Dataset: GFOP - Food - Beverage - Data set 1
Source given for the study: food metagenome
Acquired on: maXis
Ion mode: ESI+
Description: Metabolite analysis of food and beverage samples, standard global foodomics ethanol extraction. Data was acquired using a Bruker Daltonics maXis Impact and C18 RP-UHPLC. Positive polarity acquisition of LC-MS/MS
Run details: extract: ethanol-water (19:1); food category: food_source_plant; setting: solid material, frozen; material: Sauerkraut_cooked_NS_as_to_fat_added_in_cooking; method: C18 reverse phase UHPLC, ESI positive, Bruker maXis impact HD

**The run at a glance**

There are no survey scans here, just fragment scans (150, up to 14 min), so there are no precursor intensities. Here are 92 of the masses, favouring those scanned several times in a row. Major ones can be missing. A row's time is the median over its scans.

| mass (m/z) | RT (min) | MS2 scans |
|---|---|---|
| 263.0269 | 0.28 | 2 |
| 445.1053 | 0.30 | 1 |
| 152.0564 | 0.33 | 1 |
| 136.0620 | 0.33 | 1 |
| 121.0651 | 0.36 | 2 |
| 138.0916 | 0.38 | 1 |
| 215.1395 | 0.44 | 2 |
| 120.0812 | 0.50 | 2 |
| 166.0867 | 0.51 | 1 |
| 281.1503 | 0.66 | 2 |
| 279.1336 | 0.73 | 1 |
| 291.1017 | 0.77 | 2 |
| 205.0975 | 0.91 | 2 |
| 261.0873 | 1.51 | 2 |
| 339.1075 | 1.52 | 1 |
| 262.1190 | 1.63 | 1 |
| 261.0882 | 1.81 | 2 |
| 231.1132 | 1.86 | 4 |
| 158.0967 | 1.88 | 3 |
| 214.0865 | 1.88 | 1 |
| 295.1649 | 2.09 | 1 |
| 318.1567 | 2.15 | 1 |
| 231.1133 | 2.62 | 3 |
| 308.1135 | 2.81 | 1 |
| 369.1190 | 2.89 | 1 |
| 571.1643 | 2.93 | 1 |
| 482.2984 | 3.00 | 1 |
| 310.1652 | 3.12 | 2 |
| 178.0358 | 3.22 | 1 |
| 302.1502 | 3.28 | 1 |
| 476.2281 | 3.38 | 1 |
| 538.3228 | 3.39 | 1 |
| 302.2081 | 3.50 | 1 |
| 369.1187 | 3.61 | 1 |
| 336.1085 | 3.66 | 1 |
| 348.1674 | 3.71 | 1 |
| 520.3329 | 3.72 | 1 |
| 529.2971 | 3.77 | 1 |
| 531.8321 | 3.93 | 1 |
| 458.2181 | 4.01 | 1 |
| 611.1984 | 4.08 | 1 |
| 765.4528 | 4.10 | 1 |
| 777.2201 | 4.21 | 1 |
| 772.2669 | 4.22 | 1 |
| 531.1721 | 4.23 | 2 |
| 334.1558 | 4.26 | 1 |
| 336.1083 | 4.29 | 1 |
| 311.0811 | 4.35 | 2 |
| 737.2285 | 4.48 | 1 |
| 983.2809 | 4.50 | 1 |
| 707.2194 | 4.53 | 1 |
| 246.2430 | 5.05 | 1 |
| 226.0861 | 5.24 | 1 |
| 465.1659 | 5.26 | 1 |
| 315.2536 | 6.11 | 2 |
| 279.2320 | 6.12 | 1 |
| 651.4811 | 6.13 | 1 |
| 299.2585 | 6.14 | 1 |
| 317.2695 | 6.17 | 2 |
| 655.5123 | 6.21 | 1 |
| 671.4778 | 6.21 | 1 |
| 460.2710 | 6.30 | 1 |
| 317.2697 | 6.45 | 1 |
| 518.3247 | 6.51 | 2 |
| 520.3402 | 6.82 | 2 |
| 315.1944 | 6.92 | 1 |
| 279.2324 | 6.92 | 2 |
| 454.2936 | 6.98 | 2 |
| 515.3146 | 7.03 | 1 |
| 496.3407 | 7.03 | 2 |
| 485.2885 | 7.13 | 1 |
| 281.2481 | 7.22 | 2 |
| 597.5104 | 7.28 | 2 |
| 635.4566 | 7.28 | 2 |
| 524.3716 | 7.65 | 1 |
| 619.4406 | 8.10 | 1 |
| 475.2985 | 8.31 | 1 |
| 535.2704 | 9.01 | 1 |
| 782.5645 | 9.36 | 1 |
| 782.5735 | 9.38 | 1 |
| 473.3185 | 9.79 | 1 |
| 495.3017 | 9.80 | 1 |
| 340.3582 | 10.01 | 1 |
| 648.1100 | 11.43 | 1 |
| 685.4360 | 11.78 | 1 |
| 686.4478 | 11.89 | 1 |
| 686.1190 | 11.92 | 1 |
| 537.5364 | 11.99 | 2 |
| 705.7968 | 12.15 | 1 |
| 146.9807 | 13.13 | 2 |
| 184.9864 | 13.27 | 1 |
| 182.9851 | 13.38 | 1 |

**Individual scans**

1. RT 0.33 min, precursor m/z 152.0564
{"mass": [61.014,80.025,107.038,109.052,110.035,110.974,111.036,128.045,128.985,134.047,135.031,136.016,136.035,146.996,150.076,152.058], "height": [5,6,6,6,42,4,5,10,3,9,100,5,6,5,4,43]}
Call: Level 2: guanine | C5H5N5O | [M+H]+ | Nc1nc(O)c2[nH]cnc2n1. Belongs to Organoheterocyclic compounds / Imidazopyrimidines.
Peaks: m/z 109.052 C4H5N4+; m/z 110.035 C4H4N3O+; m/z 134.047 C5H4N5+; m/z 135.031 C5H3N4O+; m/z 152.058 precursor

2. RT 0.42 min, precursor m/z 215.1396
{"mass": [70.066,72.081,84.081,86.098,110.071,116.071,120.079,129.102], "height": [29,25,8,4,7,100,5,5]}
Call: [M+H]+, C10H18N2O3, CC(C)C(N)C(=O)N1CCCC1C(=O)O, Valylproline [level 2].
Peaks: m/z 70.066 C4H8N+ pyrrolinium (proline/pyrrolidine immonium); m/z 72.081 C4H10N+ valine immonium; m/z 84.081 C5H10N+; m/z 116.071 C5H10NO2+ (piece *N1CCCC1C(=O)O); m/z 129.102 C6H13N2O+

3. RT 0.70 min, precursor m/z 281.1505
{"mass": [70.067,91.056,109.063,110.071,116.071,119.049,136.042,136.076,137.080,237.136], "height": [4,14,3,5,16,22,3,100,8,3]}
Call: Tentative: Tyrosyl-Valine (C14H20N2O4, [M+H]+), CC(C)C(NC(=O)C(N)Cc1ccc(O)cc1)C(=O)O, or a close isomer.
Peaks: m/z 116.071 C5H10NO2+; m/z 119.049 C8H7O+; m/z 136.076 C8H10NO+

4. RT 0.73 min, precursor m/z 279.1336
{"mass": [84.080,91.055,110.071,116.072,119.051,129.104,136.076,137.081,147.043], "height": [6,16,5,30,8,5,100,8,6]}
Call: [M+H]+ of C14H18N2O4; a weak lead is tyrosyl-proline, NC(Cc1ccc(O)cc1)C(=O)N1CCCC1C(=O)O or something close to it. Confidence 0.66. Class: Carboxylic acids and derivatives. This scan alone may not settle the call.
Peaks: m/z 91.055 C7H7+; m/z 116.072 C5H10NO2+; m/z 136.076 C8H10NO+
Candidates for C14H18N2O4 [M+H]+, with the chance of each: 0.48 tyrosyl-proline, NC(Cc1ccc(O)cc1)C(=O)N1CCCC1C(=O)O; 0.52 not listed

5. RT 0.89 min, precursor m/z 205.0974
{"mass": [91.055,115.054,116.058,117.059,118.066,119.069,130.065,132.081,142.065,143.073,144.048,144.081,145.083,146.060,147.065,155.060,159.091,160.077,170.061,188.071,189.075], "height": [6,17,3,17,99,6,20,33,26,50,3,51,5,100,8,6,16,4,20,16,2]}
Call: Tryptophan, C11H12N2O2, [M+H]+, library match (level 2). SMILES c1[nH]c2ccccc2c1CC(N)C(=O)O Isomers are not excluded.
Peaks: m/z 91.055 C7H7+; m/z 115.054 C9H7+; m/z 118.066 C8H8N+ (piece *c1c[nH]c2ccccc12); m/z 130.065 C9H8N+ indolylmethyl (quinolinium); m/z 132.081 C9H10N+ (piece *Cc1c[nH]c2ccccc12); m/z 142.065 C10H8N+; m/z 143.073 C10H9N+•; m/z 144.081 C10H10N+; m/z 146.060 C9H8NO+; m/z 170.061 C11H8NO+; m/z 188.071 C11H10NO2+

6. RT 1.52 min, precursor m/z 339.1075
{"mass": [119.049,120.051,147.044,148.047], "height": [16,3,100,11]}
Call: [M+H]+ of C16H18O8; a weak lead is 4-P-Coumaroylquinic acid, O=C(C=Cc1ccc(O)cc1)OC1C(O)CC(O)(C(=O)O)CC1O or something close to it. Confidence 0.58.
Peaks: m/z 119.049 C8H7O+; m/z 147.044 C9H7O2+

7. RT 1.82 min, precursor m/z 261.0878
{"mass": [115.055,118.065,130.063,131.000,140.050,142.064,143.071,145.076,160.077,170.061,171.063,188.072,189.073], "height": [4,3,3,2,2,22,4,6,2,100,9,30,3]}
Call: [M+H]+ of C13H12N2O4; best candidate, uncertain: O=C(O)C1Cc2c([nH]c3ccccc23)C(C(=O)O)N1. Confidence 0.59.
Peaks: m/z 145.076 C9H9N2+; m/z 170.061 C11H8NO+; m/z 188.072 C11H10NO2+
Candidates for C13H12N2O4 [M+H]+, with the chance of each: 0.59 O=C(O)C1Cc2c([nH]c3ccccc23)C(C(=O)O)N1; 0.41 not listed

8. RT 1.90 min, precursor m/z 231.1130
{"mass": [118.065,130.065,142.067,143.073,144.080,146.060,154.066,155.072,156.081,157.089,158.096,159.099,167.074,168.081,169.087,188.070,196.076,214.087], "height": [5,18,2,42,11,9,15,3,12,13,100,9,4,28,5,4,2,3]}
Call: Tetrahydroharman-3-carboxylic acid, C13H14N2O2, [M+H]+, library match (level 2). SMILES CC1NC(C(=O)O)Cc2c1[nH]c1ccccc21. (Alkaloids and derivatives > Harmala alkaloids).
Peaks: m/z 118.065 C8H8N+; m/z 130.065 C9H8N+ indolylmethyl (quinolinium); m/z 143.073 C10H9N+•; m/z 146.060 C9H8NO+; m/z 154.066 C11H8N+; m/z 156.081 C11H10N+; m/z 157.089 C11H11N+•; m/z 158.096 C11H12N+; m/z 168.081 C12H10N+; m/z 188.070 C11H10NO2+; m/z 196.076 C13H10NO+; m/z 214.087 C13H12NO2+

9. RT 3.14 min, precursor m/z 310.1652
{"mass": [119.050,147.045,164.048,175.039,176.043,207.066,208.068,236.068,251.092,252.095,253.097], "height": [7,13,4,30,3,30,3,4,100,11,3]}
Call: [M]+, C16H24NO5, COc1cc(C=CC(=O)OCC[N+](C)(C)C)cc(OC)c1O, Sinapine [level 2] No standard was run, so an isomer is possible. Compound class: Phenylpropanoids and polyketides / Cinnamic acids and derivatives.
Peaks: m/z 119.050 C8H7O+; m/z 147.045 C9H7O2+ coumaroyl acylium; m/z 207.066 C11H11O4+ (piece *C(=O)C=Cc1cc(OC)c(O)c(OC)c1); m/z 251.092 C13H15O5+ (piece *CCOC(=O)C=Cc1cc(OC)c(O)c(OC)c1)

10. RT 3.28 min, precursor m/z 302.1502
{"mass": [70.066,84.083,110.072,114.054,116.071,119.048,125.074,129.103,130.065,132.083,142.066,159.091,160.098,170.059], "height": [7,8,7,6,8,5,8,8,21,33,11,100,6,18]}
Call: [M+H]+ of C16H19N3O3; probably trp-pro, NC(Cc1c[nH]c2ccccc12)C(=O)N1CCCC1C(=O)O or a near isomer. Confidence 0.79. Class: Carboxylic acids and derivatives. This scan alone may not settle the call.
Peaks: m/z 70.066 C4H8N+; m/z 110.072 C5H8N3+; m/z 116.071 C5H10NO2+; m/z 129.103 C6H13N2O+; m/z 130.065 C9H8N+; m/z 142.066 C10H8N+; m/z 159.091 C10H11N2+; m/z 160.098 C7H14NO3+

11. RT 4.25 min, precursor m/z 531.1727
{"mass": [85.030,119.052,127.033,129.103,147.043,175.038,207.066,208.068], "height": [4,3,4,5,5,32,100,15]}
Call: Sibiricose A6, C23H32O15, [M+H-H2O]+, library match (level 2). SMILES COc1cc(C=CC(=O)OC2C(O)C(CO)OC2(CO)OC2OC(CO)C(O)C(O)C2O)cc(OC)c1O Regioisomers cannot be ruled out by MS2. Belongs to Cinnamic acids and derivatives.
Peaks: m/z 207.066 C11H11O4+

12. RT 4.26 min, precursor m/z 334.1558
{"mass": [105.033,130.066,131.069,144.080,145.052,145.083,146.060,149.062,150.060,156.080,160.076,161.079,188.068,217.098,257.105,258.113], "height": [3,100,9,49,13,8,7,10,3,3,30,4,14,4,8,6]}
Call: [M+H]+ of C20H19N3O2; best candidate, uncertain: O=C(O)C(Cc1c[nH]c2ccccc12)NCc1c[nH]c2ccccc12. Confidence 0.63. Class: Indoles and derivatives.
Peaks: m/z 130.066 C9H8N+; m/z 144.080 C10H10N+; m/z 145.052 C9H7NO+•; m/z 146.060 C9H8NO+; m/z 160.076 C10H10NO+
Candidates for C20H19N3O2 [M+H]+, with the chance of each: 0.63 O=C(O)C(Cc1c[nH]c2ccccc12)NCc1c[nH]c2ccccc12; 0.37 not listed

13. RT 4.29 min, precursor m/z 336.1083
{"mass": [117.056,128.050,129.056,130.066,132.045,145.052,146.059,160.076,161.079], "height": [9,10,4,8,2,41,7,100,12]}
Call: [M+H]+ of C16H17NO7; a weak lead is COn1cc(CC2(O)C(=O)OC3C(O)COC32O)c2ccccc21 or something close to it. Confidence 0.53.
Peaks: m/z 128.050 C9H6N+; m/z 130.066 C9H8N+; m/z 145.052 C9H7NO+•; m/z 160.076 C10H10NO+

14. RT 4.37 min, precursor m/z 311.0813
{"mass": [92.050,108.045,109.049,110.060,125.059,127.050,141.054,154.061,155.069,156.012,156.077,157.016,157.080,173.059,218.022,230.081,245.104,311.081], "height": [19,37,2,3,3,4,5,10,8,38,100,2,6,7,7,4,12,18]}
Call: [M+H]+ of C12H14N4O4S, probably Sulfadimethoxine, COc1cc(NS(=O)(=O)c2ccc(N)cc2)nc(OC)n1. Confidence 0.79. Class: Benzene and substituted derivatives.
Peaks: m/z 92.050 C6H6N+ (piece *c1ccc(N)cc1); m/z 108.045 C6H6NO+; m/z 154.061 C6H8N3O2+ (piece *Nc1cc(OC)nc(OC)n1); m/z 156.012 C6H6NO2S+ (piece *S(=O)(=O)c1ccc(N)cc1); m/z 156.077 C6H10N3O2+ (piece *Nc1cc(OC)nc(OC)n1); m/z 245.104 C12H13N4O2+; m/z 311.081 precursor
Candidates for C12H14N4O4S [M+H]+, with the chance of each: 0.79 Sulfadimethoxine, COc1cc(NS(=O)(=O)c2ccc(N)cc2)nc(OC)n1; 0.09 sulphamoprine, COc1cc(OC)nc(NS(=O)(=O)c2ccc(N)cc2)n1; 0.05 Sulfadoxine, COc1ncnc(NS(=O)(=O)c2ccc(N)cc2)c1OC; 0.07 not listed

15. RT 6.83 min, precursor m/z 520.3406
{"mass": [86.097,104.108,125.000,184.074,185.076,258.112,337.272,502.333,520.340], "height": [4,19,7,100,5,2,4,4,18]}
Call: lysophosphatidylcholine; LPC 18:2; C26H50NO7P; [M+H]+. Double-bond position and branching are not determined.
Peaks: m/z 86.097 C5H12N+; m/z 104.108 C5H14NO+; m/z 125.000 C2H6O4P+; m/z 184.074 C5H15NO4P+; m/z 520.340 precursor

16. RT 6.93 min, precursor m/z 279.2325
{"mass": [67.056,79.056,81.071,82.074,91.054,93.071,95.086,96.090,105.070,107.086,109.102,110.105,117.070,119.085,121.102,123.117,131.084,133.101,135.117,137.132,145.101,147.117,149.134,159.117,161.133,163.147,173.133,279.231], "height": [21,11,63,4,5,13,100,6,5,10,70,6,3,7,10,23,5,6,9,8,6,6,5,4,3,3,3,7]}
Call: Probably FA 18:3, C18H30O2, as [M+H]+. Confidence 0.82.
Peaks: m/z 81.071 C6H9+; m/z 91.054 C7H7+; m/z 93.071 C7H9+; m/z 95.086 C7H11+; m/z 105.070 C8H9+; m/z 107.086 C8H11+; m/z 109.102 C8H13+; m/z 119.085 C9H11+; m/z 121.102 C9H13+; m/z 123.117 C9H15+; m/z 133.101 C10H13+; m/z 135.117 C10H15+; m/z 137.132 C10H17+; m/z 145.101 C11H13+; m/z 147.117 C11H15+; m/z 149.134 C11H17+; m/z 279.231 precursor

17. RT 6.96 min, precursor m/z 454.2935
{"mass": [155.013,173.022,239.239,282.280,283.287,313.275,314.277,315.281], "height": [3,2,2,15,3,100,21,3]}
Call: LPE 16:0, C21H44NO7P, [M+H]+; lysophosphatidylethanolamine by its class-specific fragments. The spectrum gives chain length, not branching or attachment site.
Peaks: m/z 282.280 C18H36NO+; m/z 313.275 C19H37O3+

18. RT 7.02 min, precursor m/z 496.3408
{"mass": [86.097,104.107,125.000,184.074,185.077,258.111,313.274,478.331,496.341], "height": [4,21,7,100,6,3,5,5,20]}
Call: [M+H]+ of LPC 16:0, C24H50NO7P (rule-based lipid annotation). The spectrum gives chain length, not branching or attachment site.
Peaks: m/z 104.107 C5H14NO+; m/z 125.000 C2H6O4P+; m/z 184.074 C5H15NO4P+; m/z 313.274 C19H37O3+; m/z 478.331 C24H49NO6P+; m/z 496.341 precursor

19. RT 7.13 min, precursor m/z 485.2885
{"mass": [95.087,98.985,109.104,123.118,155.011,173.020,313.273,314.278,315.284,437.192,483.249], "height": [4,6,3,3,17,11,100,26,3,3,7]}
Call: Probably LPG 16:0, C22H45O9P, as [M+H]+.

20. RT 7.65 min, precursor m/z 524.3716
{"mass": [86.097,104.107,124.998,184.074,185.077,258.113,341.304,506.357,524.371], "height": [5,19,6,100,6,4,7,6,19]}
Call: Level 3: LPC 18:0 | C26H54NO7P | [M+H]+.
Peaks: m/z 86.097 C5H12N+; m/z 104.107 C5H14NO+; m/z 184.074 C5H15NO4P+; m/z 524.371 precursor

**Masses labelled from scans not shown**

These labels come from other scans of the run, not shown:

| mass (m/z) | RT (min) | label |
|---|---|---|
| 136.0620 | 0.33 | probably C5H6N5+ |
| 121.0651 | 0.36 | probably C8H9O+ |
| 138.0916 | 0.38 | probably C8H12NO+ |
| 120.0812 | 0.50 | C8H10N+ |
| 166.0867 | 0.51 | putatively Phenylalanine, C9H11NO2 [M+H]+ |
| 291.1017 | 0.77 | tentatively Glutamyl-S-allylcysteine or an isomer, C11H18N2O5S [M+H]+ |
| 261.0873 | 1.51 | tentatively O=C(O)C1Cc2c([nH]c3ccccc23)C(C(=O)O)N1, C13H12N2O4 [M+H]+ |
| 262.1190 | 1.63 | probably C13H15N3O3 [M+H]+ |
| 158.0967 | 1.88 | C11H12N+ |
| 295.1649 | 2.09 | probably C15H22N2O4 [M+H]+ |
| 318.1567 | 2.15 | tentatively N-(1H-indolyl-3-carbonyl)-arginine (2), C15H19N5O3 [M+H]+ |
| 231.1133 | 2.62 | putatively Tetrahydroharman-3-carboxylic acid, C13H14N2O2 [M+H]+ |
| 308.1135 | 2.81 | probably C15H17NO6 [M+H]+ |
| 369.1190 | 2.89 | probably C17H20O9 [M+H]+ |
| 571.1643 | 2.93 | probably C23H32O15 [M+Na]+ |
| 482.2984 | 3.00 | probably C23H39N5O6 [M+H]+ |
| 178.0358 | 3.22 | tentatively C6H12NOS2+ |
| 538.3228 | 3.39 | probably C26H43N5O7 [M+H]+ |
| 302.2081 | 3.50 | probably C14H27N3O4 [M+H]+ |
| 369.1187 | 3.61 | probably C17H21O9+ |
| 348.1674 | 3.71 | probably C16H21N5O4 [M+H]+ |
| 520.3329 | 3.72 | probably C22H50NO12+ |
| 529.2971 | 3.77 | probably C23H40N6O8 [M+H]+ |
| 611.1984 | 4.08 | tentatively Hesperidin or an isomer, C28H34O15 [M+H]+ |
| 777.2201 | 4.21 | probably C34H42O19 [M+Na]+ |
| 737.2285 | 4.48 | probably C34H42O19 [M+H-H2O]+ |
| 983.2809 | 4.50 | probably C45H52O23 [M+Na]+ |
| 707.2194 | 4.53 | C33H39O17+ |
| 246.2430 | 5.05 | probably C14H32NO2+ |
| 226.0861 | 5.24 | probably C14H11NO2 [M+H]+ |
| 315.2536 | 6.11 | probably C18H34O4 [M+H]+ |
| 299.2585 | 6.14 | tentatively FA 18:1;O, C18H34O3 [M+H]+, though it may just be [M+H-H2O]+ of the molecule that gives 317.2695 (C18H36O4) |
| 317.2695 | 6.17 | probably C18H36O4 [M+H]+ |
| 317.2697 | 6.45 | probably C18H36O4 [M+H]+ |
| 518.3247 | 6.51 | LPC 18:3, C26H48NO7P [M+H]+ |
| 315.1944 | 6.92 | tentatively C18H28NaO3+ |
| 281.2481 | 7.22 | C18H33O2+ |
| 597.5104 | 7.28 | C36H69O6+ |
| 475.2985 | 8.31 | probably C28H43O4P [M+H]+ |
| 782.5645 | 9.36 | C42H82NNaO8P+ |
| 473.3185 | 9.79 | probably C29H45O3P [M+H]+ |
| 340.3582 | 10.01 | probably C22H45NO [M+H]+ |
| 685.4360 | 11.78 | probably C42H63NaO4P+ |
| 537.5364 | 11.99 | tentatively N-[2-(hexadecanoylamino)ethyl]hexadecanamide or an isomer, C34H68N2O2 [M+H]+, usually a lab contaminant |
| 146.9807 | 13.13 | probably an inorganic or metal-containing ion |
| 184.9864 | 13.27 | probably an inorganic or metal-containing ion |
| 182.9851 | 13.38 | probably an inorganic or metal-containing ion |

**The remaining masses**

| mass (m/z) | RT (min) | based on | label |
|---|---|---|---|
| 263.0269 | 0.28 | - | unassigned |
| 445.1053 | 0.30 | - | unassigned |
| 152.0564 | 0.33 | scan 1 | putatively guanine, C5H5N5O [M+H]+ |
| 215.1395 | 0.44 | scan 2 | putatively Valylproline, C10H18N2O3 [M+H]+ |
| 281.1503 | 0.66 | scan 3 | tentatively Tyrosyl-Valine or an isomer, C14H20N2O4 [M+H]+ |
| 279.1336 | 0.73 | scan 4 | tentatively tyrosyl-proline or an isomer, C14H18N2O4 [M+H]+ |
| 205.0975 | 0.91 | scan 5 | putatively Tryptophan, C11H12N2O2 [M+H]+ |
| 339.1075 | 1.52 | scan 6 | tentatively 4-P-Coumaroylquinic acid or an isomer, C16H18O8 [M+H]+ |
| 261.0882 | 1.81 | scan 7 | tentatively O=C(O)C1Cc2c([nH]c3ccccc23)C(C(=O)O)N1, C13H12N2O4 [M+H]+ |
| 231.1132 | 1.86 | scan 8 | putatively Tetrahydroharman-3-carboxylic acid, C13H14N2O2 [M+H]+ |
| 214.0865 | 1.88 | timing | probably [M+H-NH3]+ of the molecule that gives 231.1132 (putatively Tetrahydroharman-3-carboxylic acid) |
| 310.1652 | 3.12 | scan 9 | putatively Sinapine, C16H24NO5 [M]+ |
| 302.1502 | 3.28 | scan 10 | likely trp-pro or an isomer, C16H19N3O3 [M+H]+ |
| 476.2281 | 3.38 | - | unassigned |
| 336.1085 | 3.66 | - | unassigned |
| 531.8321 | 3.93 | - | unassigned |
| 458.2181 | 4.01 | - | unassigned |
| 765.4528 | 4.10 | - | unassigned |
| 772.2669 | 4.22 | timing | probably [M+NH4]+ of the molecule that gives 777.2201 (C34H42O19) |
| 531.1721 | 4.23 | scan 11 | putatively Sibiricose A6 or an isomer, C23H32O15 [M+H-H2O]+ |
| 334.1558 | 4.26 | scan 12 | tentatively O=C(O)C(Cc1c[nH]c2ccccc12)NCc1c[nH]c2ccccc12, C20H19N3O2 [M+H]+ |
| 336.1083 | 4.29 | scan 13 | tentatively COn1cc(CC2(O)C(=O)OC3C(O)COC32O)c2ccccc21 or an isomer, C16H17NO7 [M+H]+ |
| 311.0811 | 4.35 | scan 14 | likely Sulfadimethoxine, C12H14N4O4S [M+H]+, often an added standard |
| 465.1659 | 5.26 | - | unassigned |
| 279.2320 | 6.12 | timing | probably [M+H-2H2O]+ of the molecule that gives 315.2536 (C18H34O4) |
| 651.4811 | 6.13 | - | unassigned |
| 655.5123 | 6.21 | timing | probably [2M+Na]+ of the molecule that gives 317.2695 (C18H36O4) |
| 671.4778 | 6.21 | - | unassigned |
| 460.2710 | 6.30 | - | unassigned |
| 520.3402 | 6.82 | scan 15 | LPC 18:2, C26H50NO7P [M+H]+ |
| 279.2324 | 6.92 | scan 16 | likely FA 18:3, C18H30O2 [M+H]+ |
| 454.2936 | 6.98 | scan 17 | LPE 16:0, C21H44NO7P [M+H]+ |
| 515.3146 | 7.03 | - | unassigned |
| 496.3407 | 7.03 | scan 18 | LPC 16:0, C24H50NO7P [M+H]+ |
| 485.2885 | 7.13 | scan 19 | likely LPG 16:0, C22H45O9P [M+H]+ |
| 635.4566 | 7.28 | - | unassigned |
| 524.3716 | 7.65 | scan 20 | LPC 18:0, C26H54NO7P [M+H]+ |
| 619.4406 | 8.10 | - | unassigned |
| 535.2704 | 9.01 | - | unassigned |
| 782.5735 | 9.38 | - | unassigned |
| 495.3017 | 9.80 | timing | probably [M+Na]+ of the molecule that gives 473.3185 (C29H45O3P) |
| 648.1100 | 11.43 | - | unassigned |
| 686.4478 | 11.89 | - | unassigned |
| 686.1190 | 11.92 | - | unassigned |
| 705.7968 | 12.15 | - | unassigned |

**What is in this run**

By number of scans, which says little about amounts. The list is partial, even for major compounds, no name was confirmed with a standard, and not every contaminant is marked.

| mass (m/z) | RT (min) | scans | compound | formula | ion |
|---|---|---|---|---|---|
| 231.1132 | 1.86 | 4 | putatively Tetrahydroharman-3-carboxylic acid | C13H14N2O2 | [M+H]+ |
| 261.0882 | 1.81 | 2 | tentatively O=C(O)C1Cc2c([nH]c3ccccc23)C(C(=O)O)N1 | C13H12N2O4 | [M+H]+ |
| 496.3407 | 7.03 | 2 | LPC 16:0 | C24H50NO7P | [M+H]+ |
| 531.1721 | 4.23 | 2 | putatively Sibiricose A6 or an isomer | C23H32O15 | [M+H-H2O]+ |
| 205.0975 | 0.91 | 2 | putatively Tryptophan | C11H12N2O2 | [M+H]+ |
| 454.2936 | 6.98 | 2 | LPE 16:0 | C21H44NO7P | [M+H]+ |
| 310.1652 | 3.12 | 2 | putatively Sinapine | C16H24NO5 | [M]+ |
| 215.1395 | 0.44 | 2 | putatively Valylproline | C10H18N2O3 | [M+H]+ |
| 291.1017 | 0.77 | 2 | tentatively Glutamyl-S-allylcysteine or an isomer | C11H18N2O5S | [M+H]+ |
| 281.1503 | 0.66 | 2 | tentatively Tyrosyl-Valine or an isomer | C14H20N2O4 | [M+H]+ |
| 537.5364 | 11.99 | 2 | tentatively N-[2-(hexadecanoylamino)ethyl]hexadecanamide or an isomer, usually a lab contaminant | C34H68N2O2 | [M+H]+ |
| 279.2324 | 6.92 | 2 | likely FA 18:3 | C18H30O2 | [M+H]+ |
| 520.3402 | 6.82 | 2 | LPC 18:2 | C26H50NO7P | [M+H]+ |
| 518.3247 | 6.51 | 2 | LPC 18:3 | C26H48NO7P | [M+H]+ |
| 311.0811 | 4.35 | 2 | likely Sulfadimethoxine, often an added standard | C12H14N4O4S | [M+H]+ |
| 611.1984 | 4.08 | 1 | tentatively Hesperidin or an isomer | C28H34O15 | [M+H]+ |
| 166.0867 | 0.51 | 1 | putatively Phenylalanine | C9H11NO2 | [M+H]+ |
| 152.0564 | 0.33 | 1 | putatively guanine | C5H5N5O | [M+H]+ |
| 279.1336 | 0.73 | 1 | tentatively tyrosyl-proline or an isomer | C14H18N2O4 | [M+H]+ |
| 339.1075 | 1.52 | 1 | tentatively 4-P-Coumaroylquinic acid or an isomer | C16H18O8 | [M+H]+ |
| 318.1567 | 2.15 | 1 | tentatively N-(1H-indolyl-3-carbonyl)-arginine (2) | C15H19N5O3 | [M+H]+ |
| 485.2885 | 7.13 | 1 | likely LPG 16:0 | C22H45O9P | [M+H]+ |
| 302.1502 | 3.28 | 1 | likely trp-pro or an isomer | C16H19N3O3 | [M+H]+ |
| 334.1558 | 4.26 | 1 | tentatively O=C(O)C(Cc1c[nH]c2ccccc12)NCc1c[nH]c2ccccc12 | C20H19N3O2 | [M+H]+ |
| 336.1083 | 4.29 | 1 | tentatively COn1cc(CC2(O)C(=O)OC3C(O)COC32O)c2ccccc21 or an isomer | C16H17NO7 | [M+H]+ |
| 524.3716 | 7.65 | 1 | LPC 18:0 | C26H54NO7P | [M+H]+ |